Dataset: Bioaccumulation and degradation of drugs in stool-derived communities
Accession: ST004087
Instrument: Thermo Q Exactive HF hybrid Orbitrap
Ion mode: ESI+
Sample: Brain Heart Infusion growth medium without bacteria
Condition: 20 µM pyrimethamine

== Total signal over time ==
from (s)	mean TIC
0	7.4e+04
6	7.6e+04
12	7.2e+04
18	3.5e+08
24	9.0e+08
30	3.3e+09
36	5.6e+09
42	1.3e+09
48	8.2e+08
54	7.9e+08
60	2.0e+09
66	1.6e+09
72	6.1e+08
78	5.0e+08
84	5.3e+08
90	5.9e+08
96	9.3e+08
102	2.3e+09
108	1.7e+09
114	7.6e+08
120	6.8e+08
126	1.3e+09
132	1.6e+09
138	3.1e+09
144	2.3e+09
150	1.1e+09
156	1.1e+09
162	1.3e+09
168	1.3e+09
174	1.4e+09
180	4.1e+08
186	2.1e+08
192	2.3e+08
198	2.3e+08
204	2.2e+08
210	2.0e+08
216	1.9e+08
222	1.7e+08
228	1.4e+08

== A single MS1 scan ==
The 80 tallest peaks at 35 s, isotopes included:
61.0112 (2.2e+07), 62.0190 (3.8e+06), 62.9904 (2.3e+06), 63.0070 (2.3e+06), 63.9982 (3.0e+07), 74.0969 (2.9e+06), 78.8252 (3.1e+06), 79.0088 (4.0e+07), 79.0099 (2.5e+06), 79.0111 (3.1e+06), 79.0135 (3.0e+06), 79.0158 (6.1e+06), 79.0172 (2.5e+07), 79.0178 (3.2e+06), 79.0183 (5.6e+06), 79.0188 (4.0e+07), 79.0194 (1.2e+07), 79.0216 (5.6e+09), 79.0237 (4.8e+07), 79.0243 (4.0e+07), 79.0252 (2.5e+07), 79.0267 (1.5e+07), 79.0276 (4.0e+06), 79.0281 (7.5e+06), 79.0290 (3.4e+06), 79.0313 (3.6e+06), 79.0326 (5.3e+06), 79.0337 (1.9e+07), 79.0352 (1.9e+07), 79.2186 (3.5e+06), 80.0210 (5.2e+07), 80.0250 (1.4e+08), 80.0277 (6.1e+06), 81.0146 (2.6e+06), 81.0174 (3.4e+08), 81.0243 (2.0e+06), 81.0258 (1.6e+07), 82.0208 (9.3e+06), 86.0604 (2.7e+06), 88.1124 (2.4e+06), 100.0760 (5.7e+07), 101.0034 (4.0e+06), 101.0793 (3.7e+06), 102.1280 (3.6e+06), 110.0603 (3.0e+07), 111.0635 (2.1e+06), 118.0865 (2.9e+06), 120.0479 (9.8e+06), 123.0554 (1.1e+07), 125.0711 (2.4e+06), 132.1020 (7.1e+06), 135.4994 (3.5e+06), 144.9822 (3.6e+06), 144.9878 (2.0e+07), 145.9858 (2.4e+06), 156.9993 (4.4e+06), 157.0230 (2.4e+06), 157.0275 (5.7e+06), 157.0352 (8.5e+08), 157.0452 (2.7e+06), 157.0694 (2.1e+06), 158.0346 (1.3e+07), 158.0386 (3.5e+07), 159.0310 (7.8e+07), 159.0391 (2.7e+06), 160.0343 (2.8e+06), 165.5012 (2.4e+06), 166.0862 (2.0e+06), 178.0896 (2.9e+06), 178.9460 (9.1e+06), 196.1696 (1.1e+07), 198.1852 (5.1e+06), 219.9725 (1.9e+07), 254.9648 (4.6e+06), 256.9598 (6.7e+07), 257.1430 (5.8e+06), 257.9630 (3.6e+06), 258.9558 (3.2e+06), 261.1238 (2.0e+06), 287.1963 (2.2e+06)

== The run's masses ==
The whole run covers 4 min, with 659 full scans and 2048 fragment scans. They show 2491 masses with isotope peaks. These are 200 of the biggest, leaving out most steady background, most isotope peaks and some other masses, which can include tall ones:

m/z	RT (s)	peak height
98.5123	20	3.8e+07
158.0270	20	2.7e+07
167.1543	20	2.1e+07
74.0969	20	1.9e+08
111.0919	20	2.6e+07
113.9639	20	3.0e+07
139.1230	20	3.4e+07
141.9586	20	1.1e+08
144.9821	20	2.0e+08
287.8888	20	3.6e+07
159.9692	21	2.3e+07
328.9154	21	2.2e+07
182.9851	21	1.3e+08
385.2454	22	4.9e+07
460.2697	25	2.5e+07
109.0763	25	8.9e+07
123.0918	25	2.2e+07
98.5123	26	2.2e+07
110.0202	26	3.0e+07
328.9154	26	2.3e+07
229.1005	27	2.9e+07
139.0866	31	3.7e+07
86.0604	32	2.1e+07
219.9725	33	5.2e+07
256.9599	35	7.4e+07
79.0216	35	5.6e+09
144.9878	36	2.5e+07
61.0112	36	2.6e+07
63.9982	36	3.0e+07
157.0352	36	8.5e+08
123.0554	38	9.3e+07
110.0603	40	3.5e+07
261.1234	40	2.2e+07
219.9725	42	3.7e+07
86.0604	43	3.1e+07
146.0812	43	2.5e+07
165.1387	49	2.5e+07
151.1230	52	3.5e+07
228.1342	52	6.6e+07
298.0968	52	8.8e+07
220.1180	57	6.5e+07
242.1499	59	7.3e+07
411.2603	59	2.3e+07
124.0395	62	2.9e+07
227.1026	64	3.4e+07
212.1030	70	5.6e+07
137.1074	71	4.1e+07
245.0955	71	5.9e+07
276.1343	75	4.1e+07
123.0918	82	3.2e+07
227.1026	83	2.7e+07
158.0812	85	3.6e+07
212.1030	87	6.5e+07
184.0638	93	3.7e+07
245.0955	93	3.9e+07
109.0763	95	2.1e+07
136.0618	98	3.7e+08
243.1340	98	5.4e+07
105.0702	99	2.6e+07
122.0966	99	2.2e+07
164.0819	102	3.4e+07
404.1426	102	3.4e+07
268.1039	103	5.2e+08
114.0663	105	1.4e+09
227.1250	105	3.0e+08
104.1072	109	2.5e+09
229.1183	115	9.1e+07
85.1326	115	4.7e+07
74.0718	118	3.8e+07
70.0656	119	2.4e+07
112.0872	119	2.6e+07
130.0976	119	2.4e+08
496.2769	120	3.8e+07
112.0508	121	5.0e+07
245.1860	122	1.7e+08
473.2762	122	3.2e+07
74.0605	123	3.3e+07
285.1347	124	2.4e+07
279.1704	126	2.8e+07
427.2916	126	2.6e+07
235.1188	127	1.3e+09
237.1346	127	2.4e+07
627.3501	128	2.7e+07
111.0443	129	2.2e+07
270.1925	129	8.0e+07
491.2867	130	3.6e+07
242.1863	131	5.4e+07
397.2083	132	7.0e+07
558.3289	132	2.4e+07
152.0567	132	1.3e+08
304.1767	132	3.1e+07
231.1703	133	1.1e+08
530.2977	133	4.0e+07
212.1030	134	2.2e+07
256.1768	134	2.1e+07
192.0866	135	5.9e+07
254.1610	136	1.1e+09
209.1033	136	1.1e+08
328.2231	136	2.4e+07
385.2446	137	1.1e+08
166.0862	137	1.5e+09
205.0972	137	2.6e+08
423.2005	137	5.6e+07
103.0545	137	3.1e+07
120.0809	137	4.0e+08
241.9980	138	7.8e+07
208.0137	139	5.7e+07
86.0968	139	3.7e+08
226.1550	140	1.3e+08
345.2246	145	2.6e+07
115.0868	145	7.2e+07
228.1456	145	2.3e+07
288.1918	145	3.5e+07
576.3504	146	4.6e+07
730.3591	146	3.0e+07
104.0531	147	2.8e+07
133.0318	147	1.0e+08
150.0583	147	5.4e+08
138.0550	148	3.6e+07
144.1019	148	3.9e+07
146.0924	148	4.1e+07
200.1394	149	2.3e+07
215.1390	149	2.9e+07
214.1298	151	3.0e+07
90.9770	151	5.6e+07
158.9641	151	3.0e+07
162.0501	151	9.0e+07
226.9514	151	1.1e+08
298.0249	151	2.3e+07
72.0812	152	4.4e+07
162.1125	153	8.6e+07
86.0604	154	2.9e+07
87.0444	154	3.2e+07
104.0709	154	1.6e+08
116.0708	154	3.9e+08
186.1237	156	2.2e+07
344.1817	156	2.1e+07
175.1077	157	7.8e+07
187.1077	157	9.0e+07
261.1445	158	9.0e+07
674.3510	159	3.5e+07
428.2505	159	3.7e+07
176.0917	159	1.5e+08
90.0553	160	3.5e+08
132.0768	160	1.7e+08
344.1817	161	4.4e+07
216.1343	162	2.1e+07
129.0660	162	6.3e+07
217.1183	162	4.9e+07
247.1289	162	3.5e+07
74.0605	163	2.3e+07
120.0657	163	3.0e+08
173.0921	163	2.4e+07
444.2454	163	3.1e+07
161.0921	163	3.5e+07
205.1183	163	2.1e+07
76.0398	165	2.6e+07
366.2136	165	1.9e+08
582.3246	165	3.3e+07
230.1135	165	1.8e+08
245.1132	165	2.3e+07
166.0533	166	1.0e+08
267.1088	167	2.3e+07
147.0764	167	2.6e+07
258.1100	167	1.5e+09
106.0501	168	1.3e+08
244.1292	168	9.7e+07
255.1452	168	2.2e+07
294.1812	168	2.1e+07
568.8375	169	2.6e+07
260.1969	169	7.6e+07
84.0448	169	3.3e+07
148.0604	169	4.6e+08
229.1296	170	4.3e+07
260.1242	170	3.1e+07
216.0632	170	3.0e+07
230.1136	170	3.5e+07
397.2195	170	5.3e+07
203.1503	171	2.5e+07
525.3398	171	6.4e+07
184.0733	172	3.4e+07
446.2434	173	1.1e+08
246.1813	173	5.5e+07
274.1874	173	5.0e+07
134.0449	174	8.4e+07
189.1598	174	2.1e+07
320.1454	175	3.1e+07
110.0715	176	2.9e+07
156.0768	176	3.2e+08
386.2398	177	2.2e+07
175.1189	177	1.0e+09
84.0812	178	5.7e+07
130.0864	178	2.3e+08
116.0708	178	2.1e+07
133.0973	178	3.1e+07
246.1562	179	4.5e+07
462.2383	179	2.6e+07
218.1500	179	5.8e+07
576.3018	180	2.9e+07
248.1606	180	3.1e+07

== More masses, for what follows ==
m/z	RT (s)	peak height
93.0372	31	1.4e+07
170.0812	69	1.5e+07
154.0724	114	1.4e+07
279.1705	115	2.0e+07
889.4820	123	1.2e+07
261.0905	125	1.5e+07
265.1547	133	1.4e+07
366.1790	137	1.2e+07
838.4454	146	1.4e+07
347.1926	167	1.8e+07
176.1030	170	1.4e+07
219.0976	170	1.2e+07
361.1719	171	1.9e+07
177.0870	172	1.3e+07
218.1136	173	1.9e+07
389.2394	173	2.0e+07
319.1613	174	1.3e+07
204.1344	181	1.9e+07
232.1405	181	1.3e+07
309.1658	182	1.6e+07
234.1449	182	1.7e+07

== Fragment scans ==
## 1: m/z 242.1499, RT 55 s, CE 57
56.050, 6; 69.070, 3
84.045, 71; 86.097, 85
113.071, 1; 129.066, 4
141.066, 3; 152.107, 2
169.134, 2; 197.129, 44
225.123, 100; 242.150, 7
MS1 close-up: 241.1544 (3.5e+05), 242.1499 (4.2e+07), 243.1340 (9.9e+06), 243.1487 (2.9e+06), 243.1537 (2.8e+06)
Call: [M+H]+ of C11H19N3O3; a weak lead is CC(C)CC1NC(=O)C(CCC(N)=O)NC1=O or something close to it.
Peaks: 242.150: precursor; 225.123: C11H17N2O3+; 197.129: C10H17N2O2+; 129.066: C5H9N2O2+; 86.097: C5H12N+; 84.045: C4H6NO+; 56.050: C3H6N+

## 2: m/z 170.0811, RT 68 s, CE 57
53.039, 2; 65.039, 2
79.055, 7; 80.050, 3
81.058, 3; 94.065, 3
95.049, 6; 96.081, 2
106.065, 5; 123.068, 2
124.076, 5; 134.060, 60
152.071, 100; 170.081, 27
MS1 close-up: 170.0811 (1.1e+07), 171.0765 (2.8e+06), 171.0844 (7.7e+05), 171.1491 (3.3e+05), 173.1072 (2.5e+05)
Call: Neutral formula C8H11NO3 ([M+H]+); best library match pyridoxine, SMILES Cc1ncc(CO)c(CO)c1O.
Peaks: 170.081: precursor; 152.071: C8H10NO2+; 134.060: C8H8NO+; 124.076: C7H10NO+; 106.065: C7H8N+; 96.081: C6H10N+; 95.049: C6H7O+; 94.065: C6H8N+; 80.050: C5H6N+; 79.055: C6H7+

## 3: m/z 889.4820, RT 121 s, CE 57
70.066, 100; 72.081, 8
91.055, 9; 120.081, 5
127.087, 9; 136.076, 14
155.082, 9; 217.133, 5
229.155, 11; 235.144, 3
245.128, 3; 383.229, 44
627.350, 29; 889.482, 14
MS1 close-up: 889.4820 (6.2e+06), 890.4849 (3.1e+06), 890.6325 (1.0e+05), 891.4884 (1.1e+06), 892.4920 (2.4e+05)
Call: [M+H]+ of C46H64N8O10; a weak lead is CCC(C)C(NC(=O)C1CCCN1C(=O)CNC(=O)C1CCCN1C(=O)C(Cc1ccccc1)NC(=O)C1CCCN1C(=O)C(Cc1ccc(O)cc1)NC(=O)C(N)C(C)C)C(=O)O or something close to it.
Chance of each structure for C46H64N8O10 [M+H]+: 23% CCC(C)C(NC(=O)C1CCCN1C(=O)CNC(=O)C1CCCN1C(=O)C(Cc1ccccc1)NC(=O)C1CCCN1C(=O)C(Cc1ccc(O)cc1)NC(=O)C(N)C(C)C)C(=O)O; 3% CCC(C)C(NC(=O)C1CCCN1C(=O)CNC(=O)C1CCCN1C(=O)C(Cc1ccccc1)NC(=O)C1CCCN1C(=O)C(NC(=O)C(N)Cc1ccc(O)cc1)C(C)C)C(=O)O (in silico); 74% something else
Peaks: 889.482: precursor; 229.155: C11H21N2O3+; 217.133: C13H17N2O+; 155.082: C7H11N2O2+; 136.076: C8H10NO+; 127.087: C6H11N2O+; 120.081: C8H10N+; 91.055: C7H7+; 72.081: C4H10N+; 70.066: C4H8N+

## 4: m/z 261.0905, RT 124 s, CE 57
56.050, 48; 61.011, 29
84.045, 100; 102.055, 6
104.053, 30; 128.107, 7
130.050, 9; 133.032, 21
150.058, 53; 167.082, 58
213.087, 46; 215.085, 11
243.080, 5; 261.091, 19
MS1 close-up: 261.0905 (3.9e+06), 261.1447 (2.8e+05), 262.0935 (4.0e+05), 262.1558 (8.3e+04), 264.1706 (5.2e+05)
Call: Level 3: C10H16N2O4S | [M+H]+ | PyroGlu-Met or isomer | CSCCC(NC(=O)C1CCC(=O)N1)C(=O)O.
Peaks: 261.091: precursor; 243.080: C10H15N2O3S+; 215.085: C9H15N2O2S+; 213.087: C9H13N2O4+; 167.082: C8H11N2O2+; 150.058: C5H12NO2S+; 133.032: C5H9O2S+; 130.050: C5H8NO3+; 104.053: C4H10NS+; 102.055: C4H8NO2+; 84.045: C4H6NO+

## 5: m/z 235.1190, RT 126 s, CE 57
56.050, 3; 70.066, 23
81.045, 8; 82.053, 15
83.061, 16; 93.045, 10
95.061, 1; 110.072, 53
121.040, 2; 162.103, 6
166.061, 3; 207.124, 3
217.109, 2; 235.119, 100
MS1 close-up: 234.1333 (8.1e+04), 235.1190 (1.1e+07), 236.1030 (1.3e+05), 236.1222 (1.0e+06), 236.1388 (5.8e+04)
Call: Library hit: Cyclo(his-pro); C11H14N4O2; [M+H]+; O=C1NC(Cc2cnc[nH]2)C(=O)N2CCCC12. Regioisomers cannot be ruled out by MS2.
Peaks: 235.119: precursor; 217.109: C11H13N4O+; 207.124: C10H15N4O+; 166.061: C7H8N3O2+; 162.103: C9H12N3+; 121.040: C6H5N2O+; 110.072: C5H8N3+ histidine immonium; 95.061: C5H7N2+; 93.045: C5H5N2+; 83.061: C4H7N2+ from *Cc1cnc[nH]1; 81.045: C4H5N2+ from *Cc1cnc[nH]1; 70.066: C4H8N+ pyrrolinium (proline/pyrrolidine immonium); 56.050: C3H6N+

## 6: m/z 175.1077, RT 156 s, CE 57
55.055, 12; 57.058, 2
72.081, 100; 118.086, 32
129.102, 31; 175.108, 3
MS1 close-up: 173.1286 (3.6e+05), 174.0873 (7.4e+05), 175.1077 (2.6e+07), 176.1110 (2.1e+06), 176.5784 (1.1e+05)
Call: Gly-Val, C7H14N2O3, [M+H]+, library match (level 2). SMILES CC(C)C(N=C(O)CN)C(=O)O.
Peaks: 175.108: precursor; 129.102: C6H13N2O+; 118.086: C5H12NO2+; 72.081: C4H10N+ valine immonium; 55.055: C4H7+

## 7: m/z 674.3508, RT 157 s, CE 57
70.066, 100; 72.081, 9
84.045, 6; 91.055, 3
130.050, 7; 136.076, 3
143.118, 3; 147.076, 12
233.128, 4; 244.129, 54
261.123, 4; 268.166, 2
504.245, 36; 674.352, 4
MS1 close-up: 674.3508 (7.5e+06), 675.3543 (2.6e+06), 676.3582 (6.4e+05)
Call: [M+H]+ of C32H47N7O9; a weak lead is CC(N)C(=O)NC(C(=O)N1CCCC1C(=O)NC(Cc1ccc(O)cc1)C(=O)N1CCCC1C(=O)NC(CCC(N)=O)C(=O)O)C(C)C or something close to it.
Peaks: 674.352: precursor; 504.245: C24H34N5O7+; 244.129: C10H18N3O4+; 233.128: C13H17N2O2+; 147.076: C5H11N2O3+; 130.050: C5H8NO3+; 84.045: C4H6NO+; 72.081: C4H10N+; 70.066: C4H8N+

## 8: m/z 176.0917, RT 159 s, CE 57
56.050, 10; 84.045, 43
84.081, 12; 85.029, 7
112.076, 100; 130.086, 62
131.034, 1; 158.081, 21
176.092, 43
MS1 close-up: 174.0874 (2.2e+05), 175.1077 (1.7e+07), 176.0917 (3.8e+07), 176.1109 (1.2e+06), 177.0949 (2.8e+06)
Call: C7H13NO4, [M+H]+, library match (level 2). SMILES CCNC(CCC(=O)O)C(=O)O.
Peaks: 176.092: precursor; 158.081: C7H12NO3+; 131.034: C5H7O4+; 130.086: C6H12NO2+; 112.076: C6H10NO+; 85.029: C4H5O2+; 84.081: C5H10N+; 84.045: C4H6NO+

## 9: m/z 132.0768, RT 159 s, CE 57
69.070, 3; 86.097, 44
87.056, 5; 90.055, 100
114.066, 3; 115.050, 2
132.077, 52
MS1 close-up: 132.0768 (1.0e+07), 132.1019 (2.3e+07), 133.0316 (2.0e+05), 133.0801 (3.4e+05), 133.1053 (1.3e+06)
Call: Likely Creatine, CN(CC(=O)O)C(=N)N (C4H9N3O2, [M+H]+). The spectrum may be mixed.
Chance of each structure for C4H9N3O2 [M+H]+: 88% Creatine, CN(CC(=O)O)C(=N)N; 12% something else
Peaks: 132.077: precursor; 90.055: C3H8NO2+; 87.056: C3H7N2O+

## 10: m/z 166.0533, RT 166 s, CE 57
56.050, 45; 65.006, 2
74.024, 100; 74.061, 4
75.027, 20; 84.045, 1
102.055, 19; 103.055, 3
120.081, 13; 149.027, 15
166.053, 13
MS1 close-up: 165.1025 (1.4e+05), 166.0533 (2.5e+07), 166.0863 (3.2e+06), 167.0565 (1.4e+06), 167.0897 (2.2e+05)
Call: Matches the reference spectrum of Methionine sulfoxide. Formula C5H11NO3S, ion [M+H]+, structure CS(=O)CCC(N)C(=O)O.
Peaks: 166.053: precursor; 149.027: C5H9O3S+; 102.055: C4H8NO2+ from *CCC(N)C(=O)O; 84.045: C4H6NO+; 74.061: C3H8NO+; 74.024: C2H4NO2+; 56.050: C3H6N+

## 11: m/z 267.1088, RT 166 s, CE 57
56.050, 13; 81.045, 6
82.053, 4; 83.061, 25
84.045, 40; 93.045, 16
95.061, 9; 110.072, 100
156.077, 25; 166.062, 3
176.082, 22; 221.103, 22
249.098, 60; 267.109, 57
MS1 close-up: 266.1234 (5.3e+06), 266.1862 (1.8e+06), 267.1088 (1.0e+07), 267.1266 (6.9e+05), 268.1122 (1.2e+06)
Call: [M+H]+ of C11H14N4O4; a weak lead is O=C1CCC(C(=O)NC(Cc2cnc[nH]2)C(=O)O)N1 or something close to it.
Peaks: 267.109: precursor; 249.098: C11H13N4O3+; 221.103: C10H13N4O2+; 176.082: C9H10N3O+; 156.077: C6H10N3O2+; 110.072: C5H8N3+; 95.061: C5H7N2+; 93.045: C5H5N2+; 84.045: C4H6NO+; 83.061: C4H7N2+; 81.045: C4H5N2+; 56.050: C3H6N+

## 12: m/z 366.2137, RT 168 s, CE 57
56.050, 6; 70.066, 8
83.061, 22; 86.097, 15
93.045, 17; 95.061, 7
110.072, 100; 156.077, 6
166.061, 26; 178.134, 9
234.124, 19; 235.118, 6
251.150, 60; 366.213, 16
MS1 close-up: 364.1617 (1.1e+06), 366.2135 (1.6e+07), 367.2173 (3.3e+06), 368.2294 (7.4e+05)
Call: [M+H]+ of C17H27N5O4; a weak lead is CC(C)CC(N)C(=O)NC(Cc1cnc[nH]1)C(=O)N1CCCC1C(=O)O or something close to it.
Chance of each structure for C17H27N5O4 [M+H]+: 39% CC(C)CC(N)C(=O)NC(Cc1cnc[nH]1)C(=O)N1CCCC1C(=O)O; 17% CCC(C)C(N)C(=O)NC(Cc1cnc[nH]1)C(=O)N1CCCC1C(=O)O; 44% something else
Peaks: 366.213: precursor; 251.150: C12H19N4O2+; 234.124: C12H16N3O2+; 178.134: C10H16N3+; 166.061: C7H8N3O2+; 156.077: C6H10N3O2+; 110.072: C5H8N3+; 95.061: C5H7N2+; 93.045: C5H5N2+; 86.097: C5H12N+; 83.061: C4H7N2+; 70.066: C4H8N+; 56.050: C3H6N+

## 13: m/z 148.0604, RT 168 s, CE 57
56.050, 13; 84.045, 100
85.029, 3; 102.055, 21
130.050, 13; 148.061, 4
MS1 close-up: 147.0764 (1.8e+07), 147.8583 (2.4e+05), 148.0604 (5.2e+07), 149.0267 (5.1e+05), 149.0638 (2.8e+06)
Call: [M+H]+, C5H9NO4, NC(CCC(=O)O)C(=O)O, glutamic acid [level 2] Stereochemistry is not determined.
Peaks: 148.061: precursor; 130.050: C5H8NO3+; 102.055: C4H8NO2+; 85.029: C4H5O2+; 84.045: C4H6NO+; 56.050: C3H6N+

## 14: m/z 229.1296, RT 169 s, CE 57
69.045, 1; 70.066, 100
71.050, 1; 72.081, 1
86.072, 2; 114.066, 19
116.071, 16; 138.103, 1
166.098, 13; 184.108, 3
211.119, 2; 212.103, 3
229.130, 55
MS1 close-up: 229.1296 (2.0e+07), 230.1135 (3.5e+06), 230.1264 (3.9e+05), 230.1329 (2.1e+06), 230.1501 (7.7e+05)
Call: C9H16N4O3, [M+H]+: N(delta)-(5-Methyl-4-oxo-2-imidazolin-2-yl)ornithine or an isomer (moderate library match). CC1N=C(NCCCC(N)C(=O)O)NC1=O Alternative with the same formula: Cc1[nH]c(NCCCC(N)C(=O)O)nc1O.
Peaks: 229.130: precursor; 212.103: C9H14N3O3+; 211.119: C9H15N4O2+; 184.108: C8H14N3O2+; 166.098: C8H12N3O+; 116.071: C5H10NO2+; 114.066: C4H8N3O+; 86.072: C3H8N3+; 70.066: C4H8N+

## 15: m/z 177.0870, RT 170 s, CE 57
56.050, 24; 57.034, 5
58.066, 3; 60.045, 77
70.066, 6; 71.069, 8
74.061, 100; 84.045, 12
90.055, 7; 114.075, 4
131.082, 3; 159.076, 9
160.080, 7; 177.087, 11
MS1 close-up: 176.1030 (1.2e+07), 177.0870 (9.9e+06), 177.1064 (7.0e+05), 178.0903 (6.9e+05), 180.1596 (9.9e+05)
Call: [M+H]+ of C6H12N2O4; a weak lead is H-ser-ala-oh, CC(NC(=O)C(N)CO)C(=O)O or something close to it.
Peaks: 177.087: precursor; 159.076: C6H11N2O3+; 90.055: C3H8NO2+; 84.045: C4H6NO+; 74.061: C3H8NO+; 70.066: C4H8N+; 60.045: C2H6NO+; 57.034: C3H5O+; 56.050: C3H6N+

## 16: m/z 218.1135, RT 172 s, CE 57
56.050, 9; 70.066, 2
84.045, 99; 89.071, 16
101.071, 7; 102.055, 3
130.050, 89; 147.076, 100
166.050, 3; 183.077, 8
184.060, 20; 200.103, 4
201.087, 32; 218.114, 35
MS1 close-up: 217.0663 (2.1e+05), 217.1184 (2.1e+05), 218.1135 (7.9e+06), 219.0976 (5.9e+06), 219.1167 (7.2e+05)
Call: [M+H]+ of C8H15N3O4; a weak lead is Alanyl-l-glutamine, CC(N)C(=O)NC(CCC(N)=O)C(=O)O or something close to it.
Peaks: 218.114: precursor; 201.087: C8H13N2O4+; 200.103: C8H14N3O3+; 183.077: C8H11N2O3+; 147.076: C5H11N2O3+; 130.050: C5H8NO3+; 101.071: C4H9N2O+; 89.071: C3H9N2O+; 84.045: C4H6NO+; 56.050: C3H6N+

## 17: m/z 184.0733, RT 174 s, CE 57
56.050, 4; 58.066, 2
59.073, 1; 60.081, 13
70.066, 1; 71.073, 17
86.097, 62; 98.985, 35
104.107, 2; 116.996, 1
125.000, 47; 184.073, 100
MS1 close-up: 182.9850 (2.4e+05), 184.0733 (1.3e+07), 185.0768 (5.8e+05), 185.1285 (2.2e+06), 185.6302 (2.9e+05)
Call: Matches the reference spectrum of Phosphocholine. Formula C5H15NO4P, ion [M]+, structure C[N+](C)(C)CCOP(=O)(O)O.
Peaks: 184.073: precursor; 125.000: C2H6O4P+; 104.107: C5H14NO+ choline; 98.985: H4O4P+; 86.097: C5H12N+; 60.081: C3H10N+ protonated trimethylamine; 58.066: C3H8N+ dimethyliminium; 56.050: C3H6N+

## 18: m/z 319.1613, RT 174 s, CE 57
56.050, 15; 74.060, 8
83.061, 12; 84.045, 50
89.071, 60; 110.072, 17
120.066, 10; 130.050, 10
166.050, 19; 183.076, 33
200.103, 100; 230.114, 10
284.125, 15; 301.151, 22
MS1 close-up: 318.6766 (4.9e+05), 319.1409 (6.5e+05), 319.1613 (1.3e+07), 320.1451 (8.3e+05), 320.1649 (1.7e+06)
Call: [M+H]+ of C12H22N4O6; a weak lead is Ala-Gln-Thr, CC(N)C(=O)NC(CCC(N)=O)C(=O)NC(C(=O)O)C(C)O or something close to it.
Chance of each structure for C12H22N4O6 [M+H]+: 37% Ala-Gln-Thr, CC(N)C(=O)NC(CCC(N)=O)C(=O)NC(C(=O)O)C(C)O; 63% something else
Peaks: 301.151: C12H21N4O5+; 284.125: C12H18N3O5+; 230.114: C9H16N3O4+; 200.103: C8H14N3O3+; 183.076: C8H11N2O3+; 166.050: C8H8NO3+; 130.050: C5H8NO3+; 120.066: C4H10NO3+; 110.072: C5H8N3+; 89.071: C3H9N2O+; 84.045: C4H6NO+; 83.061: C4H7N2+; 74.060: C3H8NO+; 56.050: C3H6N+

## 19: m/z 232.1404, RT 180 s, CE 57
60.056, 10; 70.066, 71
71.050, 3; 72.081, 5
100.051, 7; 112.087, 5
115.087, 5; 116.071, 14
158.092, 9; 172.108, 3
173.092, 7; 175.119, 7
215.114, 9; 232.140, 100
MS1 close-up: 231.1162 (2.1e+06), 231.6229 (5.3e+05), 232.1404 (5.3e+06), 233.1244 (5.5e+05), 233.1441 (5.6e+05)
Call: [M+H]+ of C8H17N5O3; a weak lead is Gly-Arg, N=C(N)NCCCC(NC(=O)CN)C(=O)O or something close to it. Likely class: Carboxylic acids and derivatives.
Peaks: 232.140: precursor; 215.114: C8H15N4O3+; 175.119: C6H15N4O2+; 173.092: C7H13N2O3+; 172.108: C7H14N3O2+; 158.092: C6H12N3O2+; 116.071: C5H10NO2+; 115.087: C5H11N2O+; 112.087: C5H10N3+; 100.051: C3H6N3O+; 72.081: C4H10N+; 71.050: C4H7O+; 70.066: C4H8N+

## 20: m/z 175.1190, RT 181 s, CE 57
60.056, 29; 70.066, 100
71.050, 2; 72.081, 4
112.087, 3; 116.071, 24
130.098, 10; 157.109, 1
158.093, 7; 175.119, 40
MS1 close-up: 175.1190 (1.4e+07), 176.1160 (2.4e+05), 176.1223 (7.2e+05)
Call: [M+H]+, C6H14N4O2, N=C(N)NCCCC(N)C(=O)O, Arginine [level 2].
Peaks: 175.119: precursor; 158.093: C6H12N3O2+; 130.098: C5H12N3O+; 116.071: C5H10NO2+ from *CCCC(N)C(=O)O; 112.087: C5H10N3+; 72.081: C4H10N+; 71.050: C4H7O+; 70.066: C4H8N+

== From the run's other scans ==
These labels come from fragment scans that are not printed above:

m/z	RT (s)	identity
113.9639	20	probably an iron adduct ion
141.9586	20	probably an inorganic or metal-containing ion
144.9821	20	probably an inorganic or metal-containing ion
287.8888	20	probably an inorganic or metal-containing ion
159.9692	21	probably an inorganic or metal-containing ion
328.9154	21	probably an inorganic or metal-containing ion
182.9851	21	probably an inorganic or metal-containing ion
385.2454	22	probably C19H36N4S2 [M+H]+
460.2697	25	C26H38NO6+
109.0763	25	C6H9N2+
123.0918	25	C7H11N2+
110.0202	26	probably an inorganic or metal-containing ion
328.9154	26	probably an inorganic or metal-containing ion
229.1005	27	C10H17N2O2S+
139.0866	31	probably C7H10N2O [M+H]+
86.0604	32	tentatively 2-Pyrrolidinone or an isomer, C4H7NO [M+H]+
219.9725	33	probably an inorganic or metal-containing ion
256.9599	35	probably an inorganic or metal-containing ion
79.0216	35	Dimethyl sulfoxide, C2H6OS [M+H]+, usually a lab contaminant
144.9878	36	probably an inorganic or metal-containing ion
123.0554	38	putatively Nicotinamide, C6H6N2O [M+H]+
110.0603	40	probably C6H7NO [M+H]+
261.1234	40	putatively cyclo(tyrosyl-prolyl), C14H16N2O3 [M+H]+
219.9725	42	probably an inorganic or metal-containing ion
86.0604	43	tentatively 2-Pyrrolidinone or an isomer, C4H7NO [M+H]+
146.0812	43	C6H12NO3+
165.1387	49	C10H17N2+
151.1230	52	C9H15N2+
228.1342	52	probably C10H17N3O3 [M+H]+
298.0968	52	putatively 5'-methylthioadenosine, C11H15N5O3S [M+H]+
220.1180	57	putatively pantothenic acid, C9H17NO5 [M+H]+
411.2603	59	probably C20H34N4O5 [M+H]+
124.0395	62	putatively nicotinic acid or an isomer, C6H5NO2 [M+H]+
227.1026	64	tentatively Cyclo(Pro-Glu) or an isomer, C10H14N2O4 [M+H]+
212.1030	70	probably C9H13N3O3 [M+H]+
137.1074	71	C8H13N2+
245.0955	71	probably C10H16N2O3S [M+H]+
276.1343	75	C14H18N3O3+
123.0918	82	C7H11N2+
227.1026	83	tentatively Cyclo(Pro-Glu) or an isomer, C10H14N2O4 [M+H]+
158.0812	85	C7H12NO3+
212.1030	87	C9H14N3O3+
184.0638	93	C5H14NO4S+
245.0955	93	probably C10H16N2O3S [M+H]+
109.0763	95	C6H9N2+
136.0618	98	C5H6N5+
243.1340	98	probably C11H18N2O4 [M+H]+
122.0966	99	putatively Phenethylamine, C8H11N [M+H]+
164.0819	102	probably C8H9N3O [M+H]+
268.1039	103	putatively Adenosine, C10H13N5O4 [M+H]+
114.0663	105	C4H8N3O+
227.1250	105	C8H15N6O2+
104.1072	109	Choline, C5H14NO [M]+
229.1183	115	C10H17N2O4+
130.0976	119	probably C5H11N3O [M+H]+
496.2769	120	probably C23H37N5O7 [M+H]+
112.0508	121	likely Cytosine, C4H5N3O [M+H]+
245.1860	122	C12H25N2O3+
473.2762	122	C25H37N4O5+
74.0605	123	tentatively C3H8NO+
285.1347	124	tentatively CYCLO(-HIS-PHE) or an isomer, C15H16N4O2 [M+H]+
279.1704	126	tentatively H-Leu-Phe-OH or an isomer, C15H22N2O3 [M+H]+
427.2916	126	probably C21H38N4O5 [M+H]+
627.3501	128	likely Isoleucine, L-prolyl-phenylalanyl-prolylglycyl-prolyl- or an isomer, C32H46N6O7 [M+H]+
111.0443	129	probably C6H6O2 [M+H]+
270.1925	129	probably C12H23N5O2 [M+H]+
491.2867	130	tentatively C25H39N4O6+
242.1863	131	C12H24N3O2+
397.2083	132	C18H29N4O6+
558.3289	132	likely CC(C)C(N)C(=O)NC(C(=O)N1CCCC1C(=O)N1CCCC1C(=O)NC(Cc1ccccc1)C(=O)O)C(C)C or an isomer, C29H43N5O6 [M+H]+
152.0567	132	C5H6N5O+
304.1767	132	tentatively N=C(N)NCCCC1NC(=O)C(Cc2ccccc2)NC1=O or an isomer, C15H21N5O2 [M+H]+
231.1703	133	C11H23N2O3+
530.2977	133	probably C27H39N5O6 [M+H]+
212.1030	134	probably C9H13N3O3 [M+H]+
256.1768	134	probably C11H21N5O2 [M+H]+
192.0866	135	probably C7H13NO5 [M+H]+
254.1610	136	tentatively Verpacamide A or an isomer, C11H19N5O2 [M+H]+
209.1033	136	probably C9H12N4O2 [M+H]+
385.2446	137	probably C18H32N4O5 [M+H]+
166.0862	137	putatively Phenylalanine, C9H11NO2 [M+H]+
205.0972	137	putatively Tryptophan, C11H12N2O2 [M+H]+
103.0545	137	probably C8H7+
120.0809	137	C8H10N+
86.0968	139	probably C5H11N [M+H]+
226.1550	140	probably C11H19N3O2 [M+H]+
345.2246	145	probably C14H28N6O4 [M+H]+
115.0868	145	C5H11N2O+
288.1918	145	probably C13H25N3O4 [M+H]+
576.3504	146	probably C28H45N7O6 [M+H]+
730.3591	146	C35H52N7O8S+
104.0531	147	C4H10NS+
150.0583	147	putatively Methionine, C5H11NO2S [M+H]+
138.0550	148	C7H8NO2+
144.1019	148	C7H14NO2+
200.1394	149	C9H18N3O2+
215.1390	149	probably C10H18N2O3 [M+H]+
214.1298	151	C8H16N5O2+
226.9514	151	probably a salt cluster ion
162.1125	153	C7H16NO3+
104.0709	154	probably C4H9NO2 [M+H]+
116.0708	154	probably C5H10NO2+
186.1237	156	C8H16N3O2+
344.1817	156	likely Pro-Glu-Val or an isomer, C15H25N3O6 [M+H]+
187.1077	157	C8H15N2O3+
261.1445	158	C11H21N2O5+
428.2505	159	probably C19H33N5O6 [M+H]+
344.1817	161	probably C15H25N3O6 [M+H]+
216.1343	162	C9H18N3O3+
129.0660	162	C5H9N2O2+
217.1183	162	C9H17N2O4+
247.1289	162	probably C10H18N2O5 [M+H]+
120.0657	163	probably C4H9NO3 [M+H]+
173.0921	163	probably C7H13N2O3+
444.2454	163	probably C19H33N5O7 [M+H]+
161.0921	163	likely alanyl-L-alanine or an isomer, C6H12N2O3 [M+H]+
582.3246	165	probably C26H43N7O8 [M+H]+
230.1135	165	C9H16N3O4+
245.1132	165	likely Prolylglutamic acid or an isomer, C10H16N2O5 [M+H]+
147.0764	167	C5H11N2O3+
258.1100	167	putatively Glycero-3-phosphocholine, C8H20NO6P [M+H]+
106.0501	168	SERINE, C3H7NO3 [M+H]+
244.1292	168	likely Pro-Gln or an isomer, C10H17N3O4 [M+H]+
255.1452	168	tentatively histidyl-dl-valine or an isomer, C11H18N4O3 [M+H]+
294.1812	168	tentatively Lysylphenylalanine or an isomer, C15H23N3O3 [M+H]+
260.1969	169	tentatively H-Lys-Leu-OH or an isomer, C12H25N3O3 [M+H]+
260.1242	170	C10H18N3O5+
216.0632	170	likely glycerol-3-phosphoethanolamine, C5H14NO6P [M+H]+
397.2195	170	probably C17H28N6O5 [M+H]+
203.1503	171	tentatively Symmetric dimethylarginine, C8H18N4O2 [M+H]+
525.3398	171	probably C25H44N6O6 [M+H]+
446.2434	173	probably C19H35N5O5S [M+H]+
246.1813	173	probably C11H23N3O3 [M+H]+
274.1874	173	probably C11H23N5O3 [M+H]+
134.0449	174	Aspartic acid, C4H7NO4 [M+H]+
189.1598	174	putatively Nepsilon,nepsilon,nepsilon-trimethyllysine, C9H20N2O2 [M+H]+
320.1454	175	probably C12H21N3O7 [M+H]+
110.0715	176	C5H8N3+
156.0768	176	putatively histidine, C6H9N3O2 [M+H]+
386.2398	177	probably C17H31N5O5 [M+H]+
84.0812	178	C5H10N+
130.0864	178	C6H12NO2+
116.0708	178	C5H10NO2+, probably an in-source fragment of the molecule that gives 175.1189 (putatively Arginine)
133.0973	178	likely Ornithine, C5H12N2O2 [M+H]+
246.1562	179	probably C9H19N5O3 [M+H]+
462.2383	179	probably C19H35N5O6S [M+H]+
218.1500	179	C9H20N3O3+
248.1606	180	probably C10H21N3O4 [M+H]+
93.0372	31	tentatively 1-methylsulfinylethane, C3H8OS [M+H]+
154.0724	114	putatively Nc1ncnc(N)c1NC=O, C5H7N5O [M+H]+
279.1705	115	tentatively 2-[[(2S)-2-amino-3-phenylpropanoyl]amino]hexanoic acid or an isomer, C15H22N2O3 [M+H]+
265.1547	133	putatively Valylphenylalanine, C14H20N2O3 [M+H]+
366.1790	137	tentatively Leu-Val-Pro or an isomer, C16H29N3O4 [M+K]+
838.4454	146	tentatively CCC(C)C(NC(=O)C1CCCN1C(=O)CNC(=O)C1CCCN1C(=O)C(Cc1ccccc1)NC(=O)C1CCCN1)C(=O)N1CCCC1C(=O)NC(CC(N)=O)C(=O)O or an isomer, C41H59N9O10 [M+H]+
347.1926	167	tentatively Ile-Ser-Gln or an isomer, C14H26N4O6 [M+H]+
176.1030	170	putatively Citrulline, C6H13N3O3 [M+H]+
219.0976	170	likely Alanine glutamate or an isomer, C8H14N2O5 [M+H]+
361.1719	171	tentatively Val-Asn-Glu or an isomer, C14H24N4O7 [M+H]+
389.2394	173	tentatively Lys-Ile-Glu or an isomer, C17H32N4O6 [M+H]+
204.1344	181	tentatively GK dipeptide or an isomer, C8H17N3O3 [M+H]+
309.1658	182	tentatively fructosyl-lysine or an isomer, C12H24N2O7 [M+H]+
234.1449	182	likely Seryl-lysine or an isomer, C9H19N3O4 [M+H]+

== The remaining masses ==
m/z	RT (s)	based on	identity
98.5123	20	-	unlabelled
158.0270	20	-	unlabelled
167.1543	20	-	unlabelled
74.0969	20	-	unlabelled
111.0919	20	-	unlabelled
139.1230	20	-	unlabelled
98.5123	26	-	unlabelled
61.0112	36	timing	probably [M+H-H2O]+ of the molecule that gives 79.0216 (Dimethyl sulfoxide), usually a lab contaminant
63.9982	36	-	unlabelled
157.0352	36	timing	probably [2M+H]+ of the molecule that gives 79.0216 (Dimethyl sulfoxide), usually a lab contaminant
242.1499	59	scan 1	tentatively CC(C)CC1NC(=O)C(CCC(N)=O)NC1=O or an isomer, C11H19N3O3 [M+H]+
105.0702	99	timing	probably [M+H-NH3]+ of the molecule that gives 122.0966 (putatively Phenethylamine)
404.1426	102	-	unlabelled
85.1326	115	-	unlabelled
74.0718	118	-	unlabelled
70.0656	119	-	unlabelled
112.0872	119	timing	probably [M+H-H2O]+ of the molecule that gives 130.0976 (C5H11N3O)
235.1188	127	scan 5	putatively Cyclo(his-pro), C11H14N4O2 [M+H]+
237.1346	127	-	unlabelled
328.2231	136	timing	probably [M+H]+ of the molecule that gives 366.1790 (tentatively Leu-Val-Pro or an isomer)
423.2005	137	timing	probably [M+K]+ of the molecule that gives 385.2446 (C18H32N4O5)
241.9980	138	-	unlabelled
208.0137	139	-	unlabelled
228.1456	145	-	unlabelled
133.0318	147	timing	probably [M+H-NH3]+ of the molecule that gives 150.0583 (putatively Methionine)
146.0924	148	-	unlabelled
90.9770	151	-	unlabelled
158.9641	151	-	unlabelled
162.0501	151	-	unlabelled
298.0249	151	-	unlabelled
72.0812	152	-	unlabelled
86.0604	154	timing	probably [M+H-H2O]+ of the molecule that gives 104.0709 (C4H9NO2)
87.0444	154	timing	probably [M+H-NH3]+ of the molecule that gives 104.0709 (C4H9NO2)
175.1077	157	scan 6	putatively Gly-Val, C7H14N2O3 [M+H]+
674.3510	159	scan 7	tentatively CC(N)C(=O)NC(C(=O)N1CCCC1C(=O)NC(Cc1ccc(O)cc1)C(=O)N1CCCC1C(=O)NC(CCC(N)=O)C(=O)O)C(C)C or an isomer, C32H47N7O9 [M+H]+
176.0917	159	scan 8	putatively CCNC(CCC(=O)O)C(=O)O, C7H13NO4 [M+H]+
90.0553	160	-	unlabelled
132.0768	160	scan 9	likely Creatine, C4H9N3O2 [M+H]+ (the spectrum may be mixed)
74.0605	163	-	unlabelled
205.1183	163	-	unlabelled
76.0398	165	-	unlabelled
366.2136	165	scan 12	tentatively CC(C)CC(N)C(=O)NC(Cc1cnc[nH]1)C(=O)N1CCCC1C(=O)O or an isomer, C17H27N5O4 [M+H]+
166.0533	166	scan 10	putatively Methionine sulfoxide, C5H11NO3S [M+H]+
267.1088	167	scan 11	tentatively O=C1CCC(C(=O)NC(Cc2cnc[nH]2)C(=O)O)N1 or an isomer, C11H14N4O4 [M+H]+
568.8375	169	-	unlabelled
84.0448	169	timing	probably an in-source fragment of the molecule that gives 148.0604 (putatively glutamic acid)
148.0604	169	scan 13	putatively glutamic acid, C5H9NO4 [M+H]+
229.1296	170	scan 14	tentatively N(delta)-(5-Methyl-4-oxo-2-imidazolin-2-yl)ornithine or an isomer, C9H16N4O3 [M+H]+
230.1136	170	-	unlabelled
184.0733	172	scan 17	putatively Phosphocholine, C5H15NO4P [M]+
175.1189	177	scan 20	putatively Arginine, C6H14N4O2 [M+H]+
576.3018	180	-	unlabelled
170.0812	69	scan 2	putatively pyridoxine, C8H11NO3 [M+H]+
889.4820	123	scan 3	tentatively CCC(C)C(NC(=O)C1CCCN1C(=O)CNC(=O)C1CCCN1C(=O)C(Cc1ccccc1)NC(=O)C1CCCN1C(=O)C(Cc1ccc(O)cc1)NC(=O)C(N)C(C)C)C(=O)O or an isomer, C46H64N8O10 [M+H]+
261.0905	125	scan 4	tentatively PyroGlu-Met or an isomer, C10H16N2O4S [M+H]+
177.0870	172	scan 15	tentatively H-ser-ala-oh or an isomer, C6H12N2O4 [M+H]+
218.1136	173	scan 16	tentatively Alanyl-l-glutamine or an isomer, C8H15N3O4 [M+H]+
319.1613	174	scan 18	tentatively Ala-Gln-Thr or an isomer, C12H22N4O6 [M+H]+
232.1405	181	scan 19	tentatively Gly-Arg or an isomer, C8H17N5O3 [M+H]+

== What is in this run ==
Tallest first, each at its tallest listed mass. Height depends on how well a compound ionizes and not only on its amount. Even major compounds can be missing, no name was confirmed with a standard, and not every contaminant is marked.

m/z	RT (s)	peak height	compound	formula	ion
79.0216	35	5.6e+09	Dimethyl sulfoxide, usually a lab contaminant	C2H6OS	[M+H]+
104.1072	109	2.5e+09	Choline	C5H14NO	[M]+
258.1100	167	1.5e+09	putatively Glycero-3-phosphocholine	C8H20NO6P	[M+H]+
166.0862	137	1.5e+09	putatively Phenylalanine	C9H11NO2	[M+H]+
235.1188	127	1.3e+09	putatively Cyclo(his-pro)	C11H14N4O2	[M+H]+
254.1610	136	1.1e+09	tentatively Verpacamide A or an isomer	C11H19N5O2	[M+H]+
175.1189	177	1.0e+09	putatively Arginine	C6H14N4O2	[M+H]+
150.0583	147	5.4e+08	putatively Methionine	C5H11NO2S	[M+H]+
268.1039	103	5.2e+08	putatively Adenosine	C10H13N5O4	[M+H]+
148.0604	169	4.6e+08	putatively glutamic acid	C5H9NO4	[M+H]+
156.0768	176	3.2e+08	putatively histidine	C6H9N3O2	[M+H]+
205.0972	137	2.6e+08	putatively Tryptophan	C11H12N2O2	[M+H]+
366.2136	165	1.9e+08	tentatively CC(C)CC(N)C(=O)NC(Cc1cnc[nH]1)C(=O)N1CCCC1C(=O)O or an isomer	C17H27N5O4	[M+H]+
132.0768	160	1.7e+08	likely Creatine (the spectrum may be mixed)	C4H9N3O2	[M+H]+
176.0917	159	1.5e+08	putatively CCNC(CCC(=O)O)C(=O)O	C7H13NO4	[M+H]+
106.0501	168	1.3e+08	SERINE	C3H7NO3	[M+H]+
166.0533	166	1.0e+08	putatively Methionine sulfoxide	C5H11NO3S	[M+H]+
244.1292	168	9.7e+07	likely Pro-Gln or an isomer	C10H17N3O4	[M+H]+
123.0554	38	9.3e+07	putatively Nicotinamide	C6H6N2O	[M+H]+
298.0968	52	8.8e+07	putatively 5'-methylthioadenosine	C11H15N5O3S	[M+H]+
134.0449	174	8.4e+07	Aspartic acid	C4H7NO4	[M+H]+
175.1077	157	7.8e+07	putatively Gly-Val	C7H14N2O3	[M+H]+
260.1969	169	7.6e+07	tentatively H-Lys-Leu-OH or an isomer	C12H25N3O3	[M+H]+
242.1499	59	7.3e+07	tentatively CC(C)CC1NC(=O)C(CCC(N)=O)NC1=O or an isomer	C11H19N3O3	[M+H]+
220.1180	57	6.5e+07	putatively pantothenic acid	C9H17NO5	[M+H]+
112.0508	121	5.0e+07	likely Cytosine	C4H5N3O	[M+H]+
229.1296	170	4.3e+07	tentatively N(delta)-(5-Methyl-4-oxo-2-imidazolin-2-yl)ornithine or an isomer	C9H16N4O3	[M+H]+
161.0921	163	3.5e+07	likely alanyl-L-alanine or an isomer	C6H12N2O3	[M+H]+
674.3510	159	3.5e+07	tentatively CC(N)C(=O)NC(C(=O)N1CCCC1C(=O)NC(Cc1ccc(O)cc1)C(=O)N1CCCC1C(=O)NC(CCC(N)=O)C(=O)O)C(C)C or an isomer	C32H47N7O9	[M+H]+
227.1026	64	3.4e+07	tentatively Cyclo(Pro-Glu) or an isomer	C10H14N2O4	[M+H]+
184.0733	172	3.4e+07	putatively Phosphocholine	C5H15NO4P	[M]+
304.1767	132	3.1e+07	tentatively N=C(N)NCCCC1NC(=O)C(Cc2ccccc2)NC1=O or an isomer	C15H21N5O2	[M+H]+
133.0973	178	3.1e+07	likely Ornithine	C5H12N2O2	[M+H]+
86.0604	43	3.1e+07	tentatively 2-Pyrrolidinone or an isomer	C4H7NO	[M+H]+
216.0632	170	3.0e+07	likely glycerol-3-phosphoethanolamine	C5H14NO6P	[M+H]+
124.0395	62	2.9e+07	putatively nicotinic acid or an isomer	C6H5NO2	[M+H]+
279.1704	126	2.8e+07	tentatively H-Leu-Phe-OH or an isomer	C15H22N2O3	[M+H]+
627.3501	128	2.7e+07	likely Isoleucine, L-prolyl-phenylalanyl-prolylglycyl-prolyl- or an isomer	C32H46N6O7	[M+H]+
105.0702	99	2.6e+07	putatively Phenethylamine	C8H11N	probably [M+H-NH3]+
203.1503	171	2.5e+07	tentatively Symmetric dimethylarginine	C8H18N4O2	[M+H]+
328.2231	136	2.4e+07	tentatively Leu-Val-Pro or an isomer	C16H29N3O4	probably [M+H]+
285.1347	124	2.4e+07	tentatively CYCLO(-HIS-PHE) or an isomer	C15H16N4O2	[M+H]+
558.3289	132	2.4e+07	likely CC(C)C(N)C(=O)NC(C(=O)N1CCCC1C(=O)N1CCCC1C(=O)NC(Cc1ccccc1)C(=O)O)C(C)C or an isomer	C29H43N5O6	[M+H]+
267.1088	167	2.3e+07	tentatively O=C1CCC(C(=O)NC(Cc2cnc[nH]2)C(=O)O)N1 or an isomer	C11H14N4O4	[M+H]+
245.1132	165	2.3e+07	likely Prolylglutamic acid or an isomer	C10H16N2O5	[M+H]+
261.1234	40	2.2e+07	putatively cyclo(tyrosyl-prolyl)	C14H16N2O3	[M+H]+
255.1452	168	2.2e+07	tentatively histidyl-dl-valine or an isomer	C11H18N4O3	[M+H]+
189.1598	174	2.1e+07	putatively Nepsilon,nepsilon,nepsilon-trimethyllysine	C9H20N2O2	[M+H]+
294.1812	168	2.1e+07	tentatively Lysylphenylalanine or an isomer	C15H23N3O3	[M+H]+
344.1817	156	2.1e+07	likely Pro-Glu-Val or an isomer	C15H25N3O6	[M+H]+
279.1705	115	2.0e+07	tentatively 2-[[(2S)-2-amino-3-phenylpropanoyl]amino]hexanoic acid or an isomer	C15H22N2O3	[M+H]+
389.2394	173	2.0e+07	tentatively Lys-Ile-Glu or an isomer	C17H32N4O6	[M+H]+
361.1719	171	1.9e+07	tentatively Val-Asn-Glu or an isomer	C14H24N4O7	[M+H]+
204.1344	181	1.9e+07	tentatively GK dipeptide or an isomer	C8H17N3O3	[M+H]+
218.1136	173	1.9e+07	tentatively Alanyl-l-glutamine or an isomer	C8H15N3O4	[M+H]+
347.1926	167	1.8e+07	tentatively Ile-Ser-Gln or an isomer	C14H26N4O6	[M+H]+
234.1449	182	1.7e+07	likely Seryl-lysine or an isomer	C9H19N3O4	[M+H]+
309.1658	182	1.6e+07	tentatively fructosyl-lysine or an isomer	C12H24N2O7	[M+H]+
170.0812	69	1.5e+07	putatively pyridoxine	C8H11NO3	[M+H]+
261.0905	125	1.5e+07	tentatively PyroGlu-Met or an isomer	C10H16N2O4S	[M+H]+
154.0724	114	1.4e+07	putatively Nc1ncnc(N)c1NC=O	C5H7N5O	[M+H]+
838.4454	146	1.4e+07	tentatively CCC(C)C(NC(=O)C1CCCN1C(=O)CNC(=O)C1CCCN1C(=O)C(Cc1ccccc1)NC(=O)C1CCCN1)C(=O)N1CCCC1C(=O)NC(CC(N)=O)C(=O)O or an isomer	C41H59N9O10	[M+H]+
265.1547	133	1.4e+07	putatively Valylphenylalanine	C14H20N2O3	[M+H]+
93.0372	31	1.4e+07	tentatively 1-methylsulfinylethane	C3H8OS	[M+H]+
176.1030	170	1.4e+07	putatively Citrulline	C6H13N3O3	[M+H]+
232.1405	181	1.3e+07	tentatively Gly-Arg or an isomer	C8H17N5O3	[M+H]+
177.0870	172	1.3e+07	tentatively H-ser-ala-oh or an isomer	C6H12N2O4	[M+H]+
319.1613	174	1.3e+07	tentatively Ala-Gln-Thr or an isomer	C12H22N4O6	[M+H]+
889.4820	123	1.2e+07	tentatively CCC(C)C(NC(=O)C1CCCN1C(=O)CNC(=O)C1CCCN1C(=O)C(Cc1ccccc1)NC(=O)C1CCCN1C(=O)C(Cc1ccc(O)cc1)NC(=O)C(N)C(C)C)C(=O)O or an isomer	C46H64N8O10	[M+H]+
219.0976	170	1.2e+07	likely Alanine glutamate or an isomer	C8H14N2O5	[M+H]+